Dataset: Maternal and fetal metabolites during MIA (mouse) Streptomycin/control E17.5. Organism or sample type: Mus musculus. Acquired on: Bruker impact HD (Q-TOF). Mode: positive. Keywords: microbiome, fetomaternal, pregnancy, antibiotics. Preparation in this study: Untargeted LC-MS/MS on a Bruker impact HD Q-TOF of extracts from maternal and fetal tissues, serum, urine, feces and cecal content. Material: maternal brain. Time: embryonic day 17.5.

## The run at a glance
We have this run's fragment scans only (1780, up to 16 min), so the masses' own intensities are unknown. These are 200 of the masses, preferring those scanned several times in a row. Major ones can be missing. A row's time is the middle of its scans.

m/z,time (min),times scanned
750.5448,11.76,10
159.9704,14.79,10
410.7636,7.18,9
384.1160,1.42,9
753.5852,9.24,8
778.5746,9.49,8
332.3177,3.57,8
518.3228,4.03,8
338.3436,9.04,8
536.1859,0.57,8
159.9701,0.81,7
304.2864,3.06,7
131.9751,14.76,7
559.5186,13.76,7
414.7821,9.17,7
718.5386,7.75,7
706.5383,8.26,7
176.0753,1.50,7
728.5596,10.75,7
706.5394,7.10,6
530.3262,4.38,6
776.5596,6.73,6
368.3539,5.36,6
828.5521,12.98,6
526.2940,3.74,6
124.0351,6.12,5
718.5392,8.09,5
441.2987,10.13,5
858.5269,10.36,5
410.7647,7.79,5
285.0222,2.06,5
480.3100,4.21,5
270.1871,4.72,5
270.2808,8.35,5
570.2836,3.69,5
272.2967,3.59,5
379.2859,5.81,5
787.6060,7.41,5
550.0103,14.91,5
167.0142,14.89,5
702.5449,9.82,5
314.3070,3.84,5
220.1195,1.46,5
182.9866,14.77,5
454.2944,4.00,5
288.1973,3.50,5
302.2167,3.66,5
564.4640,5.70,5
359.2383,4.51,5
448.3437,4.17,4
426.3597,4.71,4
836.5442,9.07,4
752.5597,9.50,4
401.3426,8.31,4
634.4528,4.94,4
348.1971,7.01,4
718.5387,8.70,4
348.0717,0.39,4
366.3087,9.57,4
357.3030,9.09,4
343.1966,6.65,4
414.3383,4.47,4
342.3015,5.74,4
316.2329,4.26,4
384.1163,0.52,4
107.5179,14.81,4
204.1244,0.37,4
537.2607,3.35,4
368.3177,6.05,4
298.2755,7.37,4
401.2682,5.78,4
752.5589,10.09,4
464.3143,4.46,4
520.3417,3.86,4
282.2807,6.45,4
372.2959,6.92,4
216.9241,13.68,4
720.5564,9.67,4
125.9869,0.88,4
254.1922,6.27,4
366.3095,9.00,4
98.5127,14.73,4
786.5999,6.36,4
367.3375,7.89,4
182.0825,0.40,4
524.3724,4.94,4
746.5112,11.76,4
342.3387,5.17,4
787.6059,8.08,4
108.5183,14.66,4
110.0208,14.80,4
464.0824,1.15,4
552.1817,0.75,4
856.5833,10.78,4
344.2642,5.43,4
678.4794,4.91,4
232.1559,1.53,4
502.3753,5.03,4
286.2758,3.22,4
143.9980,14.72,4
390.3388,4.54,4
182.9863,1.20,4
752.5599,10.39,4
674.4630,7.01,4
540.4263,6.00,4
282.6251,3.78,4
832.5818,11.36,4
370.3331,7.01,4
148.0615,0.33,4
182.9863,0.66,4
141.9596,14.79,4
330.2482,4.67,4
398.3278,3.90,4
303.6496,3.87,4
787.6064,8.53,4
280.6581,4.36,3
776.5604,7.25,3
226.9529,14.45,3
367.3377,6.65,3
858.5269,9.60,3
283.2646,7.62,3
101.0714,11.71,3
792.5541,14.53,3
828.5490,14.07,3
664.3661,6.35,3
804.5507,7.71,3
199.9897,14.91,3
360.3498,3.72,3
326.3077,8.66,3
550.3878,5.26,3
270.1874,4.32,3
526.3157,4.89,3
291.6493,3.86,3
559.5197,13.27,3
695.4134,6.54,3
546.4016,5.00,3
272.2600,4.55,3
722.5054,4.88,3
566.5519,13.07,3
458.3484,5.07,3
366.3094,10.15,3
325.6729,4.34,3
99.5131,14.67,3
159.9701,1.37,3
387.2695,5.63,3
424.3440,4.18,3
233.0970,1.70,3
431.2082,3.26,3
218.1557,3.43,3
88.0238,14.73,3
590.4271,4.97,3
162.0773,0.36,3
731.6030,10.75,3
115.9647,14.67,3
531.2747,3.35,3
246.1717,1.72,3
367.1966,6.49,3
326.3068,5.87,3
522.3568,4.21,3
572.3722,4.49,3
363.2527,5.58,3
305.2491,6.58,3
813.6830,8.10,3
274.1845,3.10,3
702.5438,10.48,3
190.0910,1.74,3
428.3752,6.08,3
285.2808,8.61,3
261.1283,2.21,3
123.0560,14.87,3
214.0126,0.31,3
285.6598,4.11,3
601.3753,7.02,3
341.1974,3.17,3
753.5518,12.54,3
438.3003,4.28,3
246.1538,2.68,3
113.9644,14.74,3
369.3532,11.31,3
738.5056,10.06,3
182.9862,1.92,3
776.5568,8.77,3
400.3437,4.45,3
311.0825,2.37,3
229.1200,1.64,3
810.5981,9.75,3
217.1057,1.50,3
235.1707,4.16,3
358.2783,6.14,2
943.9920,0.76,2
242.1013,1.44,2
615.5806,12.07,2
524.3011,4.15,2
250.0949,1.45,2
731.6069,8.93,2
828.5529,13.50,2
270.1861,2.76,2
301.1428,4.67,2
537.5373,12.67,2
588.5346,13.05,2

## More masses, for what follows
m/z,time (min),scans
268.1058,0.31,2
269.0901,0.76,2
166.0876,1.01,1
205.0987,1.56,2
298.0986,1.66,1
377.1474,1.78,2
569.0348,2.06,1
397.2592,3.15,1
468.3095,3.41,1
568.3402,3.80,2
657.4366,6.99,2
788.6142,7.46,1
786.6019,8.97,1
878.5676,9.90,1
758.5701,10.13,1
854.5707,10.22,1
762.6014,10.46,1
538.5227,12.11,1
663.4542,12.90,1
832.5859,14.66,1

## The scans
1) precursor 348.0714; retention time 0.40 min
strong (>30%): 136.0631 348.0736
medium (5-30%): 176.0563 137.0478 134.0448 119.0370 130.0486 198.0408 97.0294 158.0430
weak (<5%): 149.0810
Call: [M+H]+ of C10H14N5O7P: adenosine 5'-monophosphate, Nc1ncnc2c1ncn2C1OC(COP(=O)(O)O)C(O)C1O, or an isomer much like it. (p = 0.96).
Possible structures for C10H14N5O7P [M+H]+ (probability): adenosine 5'-monophosphate, Nc1ncnc2c1ncn2C1OC(COP(=O)(O)O)C(O)C1O: 0.48 | 2'-Adenylic acid, Nc1ncnc2c1ncn2C1OC(CO)C(O)C1OP(=O)(O)O: 0.12 | 3'-AMP, Nc1ncnc2c1ncn2C1OC(CO)C(OP(=O)(O)O)C1O: 0.10 | Alpha-adenosine monophosphate, Nc1ncnc2ncn(C3OC(COP(=O)(O)O)C(O)C3O)c12: 0.08 | 7-(5-O-phosphono-ribofuranosyl)-7H-purin-2-amine, N=c1nc2ncn(C3OC(COP(=O)(O)O)C(O)C3O)c2c[nH]1: 0.07 | none of these: 0.15
Fragment ions: 97.0294 = C5H5O2+ | 134.0448 = C4H8NO4+ | 149.0810 = C6H13O4+ | 348.0736 = precursor

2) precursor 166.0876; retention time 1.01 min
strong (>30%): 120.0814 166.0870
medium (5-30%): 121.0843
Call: Best structure, with high confidence: Phenylalanine, NC(Cc1ccccc1)C(=O)O (C9H11NO2, [M+H]+). (p = 0.93).
Possible structures for C9H11NO2 [M+H]+ (probability): Phenylalanine, NC(Cc1ccccc1)C(=O)O: 0.93 | none of these: 0.07
Fragment ions: 120.0814 = C8H10N+ phenylalanine immonium | 166.0870 = precursor

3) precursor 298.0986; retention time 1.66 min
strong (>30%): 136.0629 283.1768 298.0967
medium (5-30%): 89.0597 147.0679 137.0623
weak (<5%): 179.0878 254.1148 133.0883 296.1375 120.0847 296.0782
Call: Tentatively 5'-methylthioadenosine, CSCC1OC(n2cnc3c(N)ncnc32)C(O)C1O or a related isomer (C11H15N5O3S, [M+H]+). (p = 0.51). Class: 5'-deoxyribonucleosides. A better scan would help confirm this.
Possible structures for C11H15N5O3S [M+H]+ (probability): 5'-methylthioadenosine, CSCC1OC(n2cnc3c(N)ncnc32)C(O)C1O: 0.27 | CSC1C(O)C(CO)OC1n1cnc2c(N)ncnc21: 0.08 | CC1(n2cnc3c(N)ncnc32)OC(CO)C(O)C1S: 0.07 | 2-(6-aminopurin-9-yl)-5-(1-sulfanylethyl)oxolane-3,4-diol, CC(S)C1OC(n2cnc3c(N)ncnc32)C(O)C1O: 0.03 | none of these: 0.55
Fragment ions: 136.0629 = C5H6N5+ | 298.0967 = precursor

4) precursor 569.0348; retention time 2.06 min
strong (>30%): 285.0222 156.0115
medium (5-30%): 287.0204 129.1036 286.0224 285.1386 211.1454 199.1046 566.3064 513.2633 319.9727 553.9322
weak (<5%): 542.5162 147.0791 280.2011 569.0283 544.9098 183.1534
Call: Tentatively Sulfachloropyridazine, Nc1ccc(S(=O)(=O)Nc2ccc(Cl)nn2)cc1 (C10H9ClN4O2S, [2M+H]+). (p = 0.70) Class: Benzene and substituted derivatives. Another ion of the same compound would help confirm this.

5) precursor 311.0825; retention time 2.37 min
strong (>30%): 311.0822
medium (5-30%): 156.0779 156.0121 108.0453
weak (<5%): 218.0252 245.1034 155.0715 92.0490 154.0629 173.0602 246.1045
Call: [M+H]+, C12H14N4O4S, S(=O)(=O)(Nc1cc(OC)nc(OC)n1)c1ccc(N)cc1, Sulfadimethoxine [level 2] Alternative with the same formula: Sulfadoxine (COc1ncnc(NS(=O)(=O)c2ccc(N)cc2)c1OC). Belongs to Benzenoids > Benzene and substituted derivatives.
Fragment ions: 92.0490 = C6H6N+ | 108.0453 = C6H6NO+ | 155.0715 = C8H11O3+ | 156.0121 = C6H6NO2S+ | 156.0779 = C6H10N3O2+ | 218.0252 = C9H6N4OS+• | 245.1034 = C12H13N4O2+ loss of H2O2S | 311.0822 = precursor

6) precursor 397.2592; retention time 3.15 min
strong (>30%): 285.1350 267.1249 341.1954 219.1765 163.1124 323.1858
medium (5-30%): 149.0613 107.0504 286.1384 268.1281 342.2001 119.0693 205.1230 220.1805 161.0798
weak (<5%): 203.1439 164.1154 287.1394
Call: Tentatively CC(C)(C)c1cc(CCC(=O)OCC(CO)(CO)CO)cc(C(C)(C)C)c1O (C22H36O6, [M+H]+). A better scan would help confirm this. (p = 0.51).
Possible structures for C22H36O6 [M+H]+ (probability): CC(C)(C)c1cc(CCC(=O)OCC(CO)(CO)CO)cc(C(C)(C)C)c1O: 0.51 | none of these: 0.49
Fragment ions: 163.1124 = C11H15O+ | 203.1439 = C14H19O+ | 205.1230 = C13H17O2+ | 285.1350 = C14H21O6+ | 323.1858 = C18H27O5+ loss of C4H10O | 341.1954 = C18H29O6+ loss of C4H8

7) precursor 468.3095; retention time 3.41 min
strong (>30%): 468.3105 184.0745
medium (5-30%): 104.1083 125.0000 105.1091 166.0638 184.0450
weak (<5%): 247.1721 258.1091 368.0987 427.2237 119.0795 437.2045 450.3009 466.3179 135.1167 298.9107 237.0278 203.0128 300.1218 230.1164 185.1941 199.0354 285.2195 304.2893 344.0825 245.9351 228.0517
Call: [M+H]+ of LPC 14:0, C22H46NO7P (rule-based lipid annotation).
Fragment ions: 125.0000 = C2H6O4P+ | 135.1167 = C10H15+ | 166.0638 = C5H13NO3P+ | 184.0745 = C5H15NO4P+ | 230.1164 = C7H21NO5P+ | 300.1218 = C10H23NO7P+ | 450.3009 = C22H45NO6P+ loss of H2O | 468.3105 = precursor

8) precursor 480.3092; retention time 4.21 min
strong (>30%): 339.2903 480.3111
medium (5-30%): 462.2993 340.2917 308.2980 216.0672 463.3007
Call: Lipid: LPE 18:1 (C23H46NO7P, [M+H]+).
Fragment ions: 339.2903 = C21H39O3+ | 462.2993 = C23H45NO6P+ loss of H2O | 480.3111 = precursor

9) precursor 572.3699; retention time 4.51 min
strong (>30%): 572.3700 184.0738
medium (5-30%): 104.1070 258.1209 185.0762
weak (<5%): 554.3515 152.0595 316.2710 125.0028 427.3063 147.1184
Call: LPC 22:4, C30H54NO7P, [M+H]+; lysophosphatidylcholine by its class-specific fragments.
Fragment ions: 104.1070 = C5H14NO+ | 184.0738 = C5H15NO4P+ | 572.3700 = precursor

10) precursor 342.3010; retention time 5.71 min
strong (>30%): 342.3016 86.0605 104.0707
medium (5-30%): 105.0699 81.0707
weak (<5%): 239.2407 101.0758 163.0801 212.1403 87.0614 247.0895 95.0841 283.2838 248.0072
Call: Likely GABA-C16:0, CCCCCCCCCCCCCCCC(=O)NCCCC(=O)O or a close isomer (C20H39NO3, [M+H]+). (p = 0.70).
Possible structures for C20H39NO3 [M+H]+ (probability): GABA-C16:0, CCCCCCCCCCCCCCCC(=O)NCCCC(=O)O: 0.45 | none of these: 0.55
Fragment ions: 81.0707 = C6H9+ | 86.0605 = C4H8NO+ | 104.0707 = C4H10NO2+ | 105.0699 = C8H9+ | 342.3016 = precursor

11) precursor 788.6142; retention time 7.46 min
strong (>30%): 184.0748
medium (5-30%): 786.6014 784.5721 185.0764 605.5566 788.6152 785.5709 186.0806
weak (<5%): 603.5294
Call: phosphatidylcholine; PC 36:1; C44H86NO8P; [M+H]+.

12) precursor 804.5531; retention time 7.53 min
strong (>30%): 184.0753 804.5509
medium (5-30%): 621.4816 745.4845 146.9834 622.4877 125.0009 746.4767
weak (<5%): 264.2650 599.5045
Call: [M+H]+ of PC 38:7, C46H78NO8P. (p = 0.91).
Fragment ions: 125.0009 = C2H6O4P+ | 184.0753 = C12H10NO+ | 599.5045 = C39H67O4+ | 745.4845 = C43H70O8P+ loss of C3H9N | 746.4767 = C42H69NO8P+ loss of C4H10 | 804.5509 = precursor

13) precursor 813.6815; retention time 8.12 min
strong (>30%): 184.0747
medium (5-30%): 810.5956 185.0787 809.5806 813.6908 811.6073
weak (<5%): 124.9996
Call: sphingomyelin; SM 42:2;O2; C47H93N2O6P; [M+H]+.
Fragment ions: 124.9996 = C2H6O4P+ | 184.0747 = C5H15NO4P+ | 813.6908 = precursor

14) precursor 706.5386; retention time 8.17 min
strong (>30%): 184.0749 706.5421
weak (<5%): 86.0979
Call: Level 3: PC 30:0 | C38H76NO8P | [M+H]+.

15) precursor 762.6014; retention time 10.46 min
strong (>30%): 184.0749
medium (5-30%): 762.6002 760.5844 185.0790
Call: PC 34:0, C42H84NO8P, [M+H]+; phosphatidylcholine by its class-specific fragments.

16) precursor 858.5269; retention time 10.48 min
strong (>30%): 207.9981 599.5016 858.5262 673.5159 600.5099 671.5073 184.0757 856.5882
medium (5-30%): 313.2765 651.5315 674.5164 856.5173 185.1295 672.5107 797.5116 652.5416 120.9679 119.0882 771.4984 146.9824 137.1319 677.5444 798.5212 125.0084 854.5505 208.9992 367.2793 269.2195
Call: Likely the lipid PS 40:6 (C46H78NO10P, [M+Na]+). (p = 0.88).
Fragment ions: 120.9679 = C2H2O4P+ | 137.1319 = C10H17+ | 146.9824 = C2H5NaO4P+ | 184.0757 = C12H10NO+ | 207.9981 = C3H8NNaO6P+ | 313.2765 = C22H35N+• | 797.5116 = C45H75NaO8P+ loss of CH3NO2 | 858.5262 = precursor

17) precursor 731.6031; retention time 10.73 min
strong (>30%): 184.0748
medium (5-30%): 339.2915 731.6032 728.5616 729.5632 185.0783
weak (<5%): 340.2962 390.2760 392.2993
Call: Lipid: SM 36:1;O2 (C41H83N2O6P, [M+H]+). Only the total of carbons and double bonds is known.
Fragment ions: 390.2760 = C20H41NO4P+ | 731.6032 = precursor

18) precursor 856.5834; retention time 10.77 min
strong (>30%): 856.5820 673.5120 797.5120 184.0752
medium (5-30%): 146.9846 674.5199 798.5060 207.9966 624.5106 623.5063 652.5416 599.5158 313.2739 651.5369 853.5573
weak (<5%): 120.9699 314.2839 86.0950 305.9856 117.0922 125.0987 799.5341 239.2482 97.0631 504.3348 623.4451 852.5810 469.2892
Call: Likely the lipid PC 40:6 (C48H84NO8P, [M+Na]+). (p = 0.74).
Fragment ions: 97.0631 = C4H10NaO+ | 117.0922 = C6H13O2+ | 146.9846 = C4H4O4P+ | 184.0752 = C12H10NO+ | 313.2739 = C19H37O3+ | 623.5063 = C41H67O4+ | 797.5120 = C45H75NaO8P+ loss of C3H9N | 798.5060 = C44H74NNaO8P+ loss of C4H10 | 856.5820 = precursor

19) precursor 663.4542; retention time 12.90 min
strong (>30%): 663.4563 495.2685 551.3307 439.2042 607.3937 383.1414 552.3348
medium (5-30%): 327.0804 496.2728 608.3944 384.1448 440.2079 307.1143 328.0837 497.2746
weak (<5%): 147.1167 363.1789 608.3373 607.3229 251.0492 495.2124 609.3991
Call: Tris(2,4-di-tert-butylphenyl)phosphate, C42H63O4P, [M+H]+, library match (level 2). SMILES CC(C)(C)c1cc(C(C)(C)C)ccc1OP(=O)(Oc1ccc(C(C)(C)C)cc1C(C)(C)C)Oc1ccc(C(C)(C)C)cc1C(C)(C)C. (Organic phosphoric acids and derivatives).
Fragment ions: 383.1414 = C22H24O4P+ | 439.2042 = C26H32O4P+ | 495.2685 = C30H40O4P+ | 551.3307 = C34H48O4P+ | 552.3348 = C34H49O4P+• | 607.3937 = C38H56O4P+ loss of C4H8 | 663.4563 = precursor

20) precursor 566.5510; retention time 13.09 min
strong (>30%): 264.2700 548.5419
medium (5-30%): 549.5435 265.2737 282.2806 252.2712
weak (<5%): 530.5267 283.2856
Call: The fragments point to ceramide: Cer 18:1;O2/18:0, C36H71NO3, [M+H]+.
Fragment ions: 264.2700 = C18H34N+ | 282.2806 = C18H36NO+ | 548.5419 = C36H70NO2+ loss of H2O

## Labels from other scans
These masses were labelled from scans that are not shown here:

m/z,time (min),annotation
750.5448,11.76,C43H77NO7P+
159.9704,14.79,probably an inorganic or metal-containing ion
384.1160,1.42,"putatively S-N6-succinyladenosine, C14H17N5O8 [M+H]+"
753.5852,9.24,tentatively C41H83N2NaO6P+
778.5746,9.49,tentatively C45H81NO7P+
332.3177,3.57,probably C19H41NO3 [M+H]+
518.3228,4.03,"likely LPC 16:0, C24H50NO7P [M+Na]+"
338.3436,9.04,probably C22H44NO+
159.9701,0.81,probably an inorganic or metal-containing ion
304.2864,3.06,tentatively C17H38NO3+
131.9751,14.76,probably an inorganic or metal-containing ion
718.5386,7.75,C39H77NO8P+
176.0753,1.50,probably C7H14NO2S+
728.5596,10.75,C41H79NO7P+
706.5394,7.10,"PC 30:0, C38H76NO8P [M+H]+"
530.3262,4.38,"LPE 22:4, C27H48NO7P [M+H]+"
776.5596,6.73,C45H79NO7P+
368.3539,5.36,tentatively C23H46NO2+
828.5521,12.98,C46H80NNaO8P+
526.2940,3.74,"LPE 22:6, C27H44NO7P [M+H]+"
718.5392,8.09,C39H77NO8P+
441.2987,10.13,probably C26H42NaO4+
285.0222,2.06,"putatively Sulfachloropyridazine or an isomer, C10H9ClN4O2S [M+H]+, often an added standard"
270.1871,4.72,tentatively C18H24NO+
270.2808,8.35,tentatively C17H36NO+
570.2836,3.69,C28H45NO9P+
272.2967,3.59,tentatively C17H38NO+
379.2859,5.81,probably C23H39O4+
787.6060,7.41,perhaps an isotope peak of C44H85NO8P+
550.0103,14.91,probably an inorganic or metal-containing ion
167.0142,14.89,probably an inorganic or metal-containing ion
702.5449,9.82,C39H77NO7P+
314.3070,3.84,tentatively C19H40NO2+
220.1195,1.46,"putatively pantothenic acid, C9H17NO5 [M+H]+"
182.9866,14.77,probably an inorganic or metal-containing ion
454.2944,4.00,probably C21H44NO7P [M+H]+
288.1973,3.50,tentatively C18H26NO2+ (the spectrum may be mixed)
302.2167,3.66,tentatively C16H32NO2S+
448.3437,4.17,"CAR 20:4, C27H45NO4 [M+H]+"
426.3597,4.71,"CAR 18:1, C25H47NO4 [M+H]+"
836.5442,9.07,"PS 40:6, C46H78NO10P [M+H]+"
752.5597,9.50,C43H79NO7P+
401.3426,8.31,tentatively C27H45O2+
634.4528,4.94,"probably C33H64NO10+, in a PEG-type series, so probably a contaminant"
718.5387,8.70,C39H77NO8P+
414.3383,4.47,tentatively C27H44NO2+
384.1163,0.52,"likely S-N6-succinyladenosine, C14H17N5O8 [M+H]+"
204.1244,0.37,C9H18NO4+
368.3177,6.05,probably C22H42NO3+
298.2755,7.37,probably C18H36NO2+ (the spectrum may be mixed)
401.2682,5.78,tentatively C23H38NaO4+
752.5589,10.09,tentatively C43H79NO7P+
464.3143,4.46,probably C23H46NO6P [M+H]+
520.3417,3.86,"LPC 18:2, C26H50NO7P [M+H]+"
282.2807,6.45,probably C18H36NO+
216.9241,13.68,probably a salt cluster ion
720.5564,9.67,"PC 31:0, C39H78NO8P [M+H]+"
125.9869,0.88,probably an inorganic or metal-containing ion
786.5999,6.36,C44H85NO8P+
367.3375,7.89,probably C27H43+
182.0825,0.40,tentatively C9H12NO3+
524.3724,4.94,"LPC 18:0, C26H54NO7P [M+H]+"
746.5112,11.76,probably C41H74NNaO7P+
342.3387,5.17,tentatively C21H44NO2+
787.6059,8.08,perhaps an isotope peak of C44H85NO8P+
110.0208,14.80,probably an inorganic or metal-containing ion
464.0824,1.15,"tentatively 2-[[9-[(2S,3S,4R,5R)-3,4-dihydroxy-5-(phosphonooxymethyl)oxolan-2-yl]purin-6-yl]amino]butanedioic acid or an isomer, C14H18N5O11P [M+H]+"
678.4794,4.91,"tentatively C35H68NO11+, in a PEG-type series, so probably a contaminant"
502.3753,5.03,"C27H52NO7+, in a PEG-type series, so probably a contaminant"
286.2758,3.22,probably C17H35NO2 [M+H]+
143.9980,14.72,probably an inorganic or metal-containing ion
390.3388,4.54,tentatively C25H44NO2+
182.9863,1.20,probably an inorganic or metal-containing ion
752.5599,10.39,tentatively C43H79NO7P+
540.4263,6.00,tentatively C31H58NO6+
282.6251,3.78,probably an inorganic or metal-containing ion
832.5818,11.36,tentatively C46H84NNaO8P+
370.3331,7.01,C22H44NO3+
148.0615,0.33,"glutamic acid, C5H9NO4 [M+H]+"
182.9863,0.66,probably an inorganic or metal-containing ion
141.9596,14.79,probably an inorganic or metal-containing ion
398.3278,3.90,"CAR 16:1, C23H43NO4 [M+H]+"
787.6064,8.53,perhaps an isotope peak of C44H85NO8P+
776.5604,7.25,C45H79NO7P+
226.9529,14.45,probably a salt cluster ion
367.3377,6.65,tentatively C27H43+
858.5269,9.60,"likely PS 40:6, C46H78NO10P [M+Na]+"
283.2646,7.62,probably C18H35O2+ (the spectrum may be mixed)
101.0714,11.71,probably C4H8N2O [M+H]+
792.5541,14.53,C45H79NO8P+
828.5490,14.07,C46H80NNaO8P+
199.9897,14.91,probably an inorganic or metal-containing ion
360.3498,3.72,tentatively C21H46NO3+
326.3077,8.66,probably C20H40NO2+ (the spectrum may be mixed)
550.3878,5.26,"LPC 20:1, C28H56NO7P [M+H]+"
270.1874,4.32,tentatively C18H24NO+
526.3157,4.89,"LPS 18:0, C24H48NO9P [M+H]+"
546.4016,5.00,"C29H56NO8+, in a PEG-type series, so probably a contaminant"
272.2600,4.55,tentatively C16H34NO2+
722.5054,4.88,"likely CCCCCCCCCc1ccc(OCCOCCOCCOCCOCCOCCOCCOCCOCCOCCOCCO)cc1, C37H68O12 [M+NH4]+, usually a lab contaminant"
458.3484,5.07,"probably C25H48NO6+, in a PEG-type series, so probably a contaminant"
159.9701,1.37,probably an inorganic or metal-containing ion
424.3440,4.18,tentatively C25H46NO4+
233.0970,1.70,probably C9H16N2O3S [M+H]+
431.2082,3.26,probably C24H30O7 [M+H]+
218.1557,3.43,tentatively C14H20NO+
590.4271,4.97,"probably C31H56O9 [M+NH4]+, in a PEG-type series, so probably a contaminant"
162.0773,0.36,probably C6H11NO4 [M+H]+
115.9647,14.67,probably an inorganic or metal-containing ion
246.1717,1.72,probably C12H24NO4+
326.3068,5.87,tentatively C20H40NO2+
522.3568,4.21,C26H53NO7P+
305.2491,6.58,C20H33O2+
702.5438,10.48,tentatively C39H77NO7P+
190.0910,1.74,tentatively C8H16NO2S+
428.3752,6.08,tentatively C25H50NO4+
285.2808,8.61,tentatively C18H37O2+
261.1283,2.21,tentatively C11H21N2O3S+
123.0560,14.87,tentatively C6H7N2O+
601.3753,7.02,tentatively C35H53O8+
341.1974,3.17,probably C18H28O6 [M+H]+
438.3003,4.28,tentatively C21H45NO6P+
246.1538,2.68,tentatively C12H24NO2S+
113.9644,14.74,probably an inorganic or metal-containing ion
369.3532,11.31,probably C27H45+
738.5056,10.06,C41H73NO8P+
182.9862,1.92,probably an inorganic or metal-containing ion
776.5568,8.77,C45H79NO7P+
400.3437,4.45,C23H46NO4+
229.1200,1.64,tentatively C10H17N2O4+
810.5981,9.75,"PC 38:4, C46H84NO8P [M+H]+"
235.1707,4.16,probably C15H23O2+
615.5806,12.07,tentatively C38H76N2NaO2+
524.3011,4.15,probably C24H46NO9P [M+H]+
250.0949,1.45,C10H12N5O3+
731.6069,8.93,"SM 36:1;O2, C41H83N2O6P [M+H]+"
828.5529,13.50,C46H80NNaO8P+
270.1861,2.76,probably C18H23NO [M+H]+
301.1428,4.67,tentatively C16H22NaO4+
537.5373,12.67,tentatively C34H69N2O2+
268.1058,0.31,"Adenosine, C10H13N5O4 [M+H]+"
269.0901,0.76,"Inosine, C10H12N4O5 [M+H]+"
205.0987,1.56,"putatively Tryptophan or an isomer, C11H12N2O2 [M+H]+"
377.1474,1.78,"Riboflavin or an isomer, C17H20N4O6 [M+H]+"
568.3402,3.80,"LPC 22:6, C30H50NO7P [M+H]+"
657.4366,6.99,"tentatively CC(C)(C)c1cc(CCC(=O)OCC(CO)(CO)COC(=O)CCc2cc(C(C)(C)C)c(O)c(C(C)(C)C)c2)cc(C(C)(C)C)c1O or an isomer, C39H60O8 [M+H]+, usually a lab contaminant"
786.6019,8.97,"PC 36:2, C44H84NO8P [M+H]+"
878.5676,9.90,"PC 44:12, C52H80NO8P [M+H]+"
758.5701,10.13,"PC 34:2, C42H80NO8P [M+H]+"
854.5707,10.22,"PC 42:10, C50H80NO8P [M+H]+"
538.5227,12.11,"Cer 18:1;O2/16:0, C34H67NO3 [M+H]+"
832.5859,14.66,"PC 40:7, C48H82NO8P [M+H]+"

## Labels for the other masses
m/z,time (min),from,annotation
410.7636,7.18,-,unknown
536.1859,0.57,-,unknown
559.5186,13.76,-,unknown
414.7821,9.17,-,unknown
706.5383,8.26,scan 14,"PC 30:0, C38H76NO8P [M+H]+"
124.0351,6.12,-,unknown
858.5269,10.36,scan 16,"likely PS 40:6, C46H78NO10P [M+Na]+"
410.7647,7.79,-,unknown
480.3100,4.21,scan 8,"LPE 18:1, C23H46NO7P [M+H]+"
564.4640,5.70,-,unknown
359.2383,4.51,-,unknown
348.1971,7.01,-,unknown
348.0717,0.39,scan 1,"adenosine 5'-monophosphate or an isomer, C10H14N5O7P [M+H]+"
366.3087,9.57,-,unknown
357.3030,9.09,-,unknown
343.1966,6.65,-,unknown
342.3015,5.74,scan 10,"likely GABA-C16:0 or an isomer, C20H39NO3 [M+H]+"
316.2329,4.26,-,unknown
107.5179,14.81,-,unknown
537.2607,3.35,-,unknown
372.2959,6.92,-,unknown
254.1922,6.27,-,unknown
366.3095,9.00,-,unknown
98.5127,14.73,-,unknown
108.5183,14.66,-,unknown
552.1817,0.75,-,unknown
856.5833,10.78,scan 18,"likely PC 40:6, C48H84NO8P [M+Na]+"
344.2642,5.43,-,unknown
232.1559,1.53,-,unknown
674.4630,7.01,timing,"probably [M+NH4]+ of the molecule that gives 657.4366 (C39H60O8), usually a lab contaminant"
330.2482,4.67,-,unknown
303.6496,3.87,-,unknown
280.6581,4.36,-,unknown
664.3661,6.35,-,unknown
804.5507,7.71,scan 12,"PC 38:7, C46H78NO8P [M+H]+"
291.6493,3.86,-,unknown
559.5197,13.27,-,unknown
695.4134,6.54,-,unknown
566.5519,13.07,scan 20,"Cer 18:1;O2/18:0, C36H71NO3 [M+H]+"
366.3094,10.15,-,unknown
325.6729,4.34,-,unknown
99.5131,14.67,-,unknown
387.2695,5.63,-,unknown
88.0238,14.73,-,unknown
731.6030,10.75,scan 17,"SM 36:1;O2, C41H83N2O6P [M+H]+"
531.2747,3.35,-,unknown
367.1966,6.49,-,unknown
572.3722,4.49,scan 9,"LPC 22:4, C30H54NO7P [M+H]+"
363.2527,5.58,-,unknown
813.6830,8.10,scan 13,"SM 42:2;O2, C47H93N2O6P [M+H]+"
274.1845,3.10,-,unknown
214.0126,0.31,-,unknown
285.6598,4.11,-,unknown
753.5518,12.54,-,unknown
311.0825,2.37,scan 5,"putatively Sulfadimethoxine or an isomer, C12H14N4O4S [M+H]+, often an added standard"
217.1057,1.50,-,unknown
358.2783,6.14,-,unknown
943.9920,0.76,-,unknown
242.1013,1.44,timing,probably [M+Na]+ of the molecule that gives 220.1195 (putatively pantothenic acid)
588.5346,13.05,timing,probably [M+Na]+ of the molecule that gives 566.5519 (Cer 18:1;O2/18:0)
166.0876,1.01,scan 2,"Phenylalanine, C9H11NO2 [M+H]+"
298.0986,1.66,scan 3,"tentatively 5'-methylthioadenosine or an isomer, C11H15N5O3S [M+H]+"
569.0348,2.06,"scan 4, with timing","probably [2M+H]+ of the molecule that gives 285.0222 (putatively Sulfachloropyridazine or an isomer), often an added standard"
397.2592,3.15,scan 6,"tentatively CC(C)(C)c1cc(CCC(=O)OCC(CO)(CO)CO)cc(C(C)(C)C)c1O, C22H36O6 [M+H]+, usually a lab contaminant"
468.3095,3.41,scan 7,"LPC 14:0, C22H46NO7P [M+H]+"
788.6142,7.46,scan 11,"PC 36:1, C44H86NO8P [M+H]+"
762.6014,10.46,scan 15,"PC 34:0, C42H84NO8P [M+H]+"
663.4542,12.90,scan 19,"putatively Tris(2,4-di-tert-butylphenyl)phosphate, C42H63O4P [M+H]+, usually a lab contaminant"

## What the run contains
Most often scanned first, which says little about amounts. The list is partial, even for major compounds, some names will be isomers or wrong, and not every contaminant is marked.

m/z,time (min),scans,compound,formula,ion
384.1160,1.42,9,putatively S-N6-succinyladenosine,C14H17N5O8,[M+H]+
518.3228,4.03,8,likely LPC 16:0,C24H50NO7P,[M+Na]+
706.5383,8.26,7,PC 30:0,C38H76NO8P,[M+H]+
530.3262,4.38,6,LPE 22:4,C27H48NO7P,[M+H]+
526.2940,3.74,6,LPE 22:6,C27H44NO7P,[M+H]+
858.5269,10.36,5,likely PS 40:6,C46H78NO10P,[M+Na]+
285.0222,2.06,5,"putatively Sulfachloropyridazine or an isomer, often an added standard",C10H9ClN4O2S,[M+H]+
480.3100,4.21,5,LPE 18:1,C23H46NO7P,[M+H]+
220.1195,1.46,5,putatively pantothenic acid,C9H17NO5,[M+H]+
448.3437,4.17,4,CAR 20:4,C27H45NO4,[M+H]+
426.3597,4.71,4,CAR 18:1,C25H47NO4,[M+H]+
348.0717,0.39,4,adenosine 5'-monophosphate or an isomer,C10H14N5O7P,[M+H]+
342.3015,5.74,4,likely GABA-C16:0 or an isomer,C20H39NO3,[M+H]+
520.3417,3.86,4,LPC 18:2,C26H50NO7P,[M+H]+
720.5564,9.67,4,PC 31:0,C39H78NO8P,[M+H]+
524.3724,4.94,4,LPC 18:0,C26H54NO7P,[M+H]+
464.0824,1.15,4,"tentatively 2-[[9-[(2S,3S,4R,5R)-3,4-dihydroxy-5-(phosphonooxymethyl)oxolan-2-yl]purin-6-yl]amino]butanedioic acid or an isomer",C14H18N5O11P,[M+H]+
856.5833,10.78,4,likely PC 40:6,C48H84NO8P,[M+Na]+
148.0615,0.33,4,glutamic acid,C5H9NO4,[M+H]+
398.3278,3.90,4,CAR 16:1,C23H43NO4,[M+H]+
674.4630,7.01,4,"tentatively CC(C)(C)c1cc(CCC(=O)OCC(CO)(CO)COC(=O)CCc2cc(C(C)(C)C)c(O)c(C(C)(C)C)c2)cc(C(C)(C)C)c1O or an isomer, usually a lab contaminant",C39H60O8,probably [M+NH4]+
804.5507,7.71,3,PC 38:7,C46H78NO8P,[M+H]+
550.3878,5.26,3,LPC 20:1,C28H56NO7P,[M+H]+
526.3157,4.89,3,LPS 18:0,C24H48NO9P,[M+H]+
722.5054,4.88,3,"likely CCCCCCCCCc1ccc(OCCOCCOCCOCCOCCOCCOCCOCCOCCOCCOCCO)cc1, usually a lab contaminant",C37H68O12,[M+NH4]+
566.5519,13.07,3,Cer 18:1;O2/18:0,C36H71NO3,[M+H]+
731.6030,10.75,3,SM 36:1;O2,C41H83N2O6P,[M+H]+
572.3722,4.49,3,LPC 22:4,C30H54NO7P,[M+H]+
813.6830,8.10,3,SM 42:2;O2,C47H93N2O6P,[M+H]+
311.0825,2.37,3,"putatively Sulfadimethoxine or an isomer, often an added standard",C12H14N4O4S,[M+H]+
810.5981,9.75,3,PC 38:4,C46H84NO8P,[M+H]+
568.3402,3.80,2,LPC 22:6,C30H50NO7P,[M+H]+
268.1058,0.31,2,Adenosine,C10H13N5O4,[M+H]+
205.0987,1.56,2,putatively Tryptophan or an isomer,C11H12N2O2,[M+H]+
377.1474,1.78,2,Riboflavin or an isomer,C17H20N4O6,[M+H]+
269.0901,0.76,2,Inosine,C10H12N4O5,[M+H]+
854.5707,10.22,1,PC 42:10,C50H80NO8P,[M+H]+
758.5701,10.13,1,PC 34:2,C42H80NO8P,[M+H]+
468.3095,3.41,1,LPC 14:0,C22H46NO7P,[M+H]+
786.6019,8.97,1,PC 36:2,C44H84NO8P,[M+H]+
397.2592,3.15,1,"tentatively CC(C)(C)c1cc(CCC(=O)OCC(CO)(CO)CO)cc(C(C)(C)C)c1O, usually a lab contaminant",C22H36O6,[M+H]+
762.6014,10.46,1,PC 34:0,C42H84NO8P,[M+H]+
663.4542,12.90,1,"putatively Tris(2,4-di-tert-butylphenyl)phosphate, usually a lab contaminant",C42H63O4P,[M+H]+
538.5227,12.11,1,Cer 18:1;O2/16:0,C34H67NO3,[M+H]+
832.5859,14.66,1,PC 40:7,C48H82NO8P,[M+H]+
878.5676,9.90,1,PC 44:12,C52H80NO8P,[M+H]+
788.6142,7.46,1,PC 36:1,C44H86NO8P,[M+H]+
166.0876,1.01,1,Phenylalanine,C9H11NO2,[M+H]+
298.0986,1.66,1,tentatively 5'-methylthioadenosine or an isomer,C11H15N5O3S,[M+H]+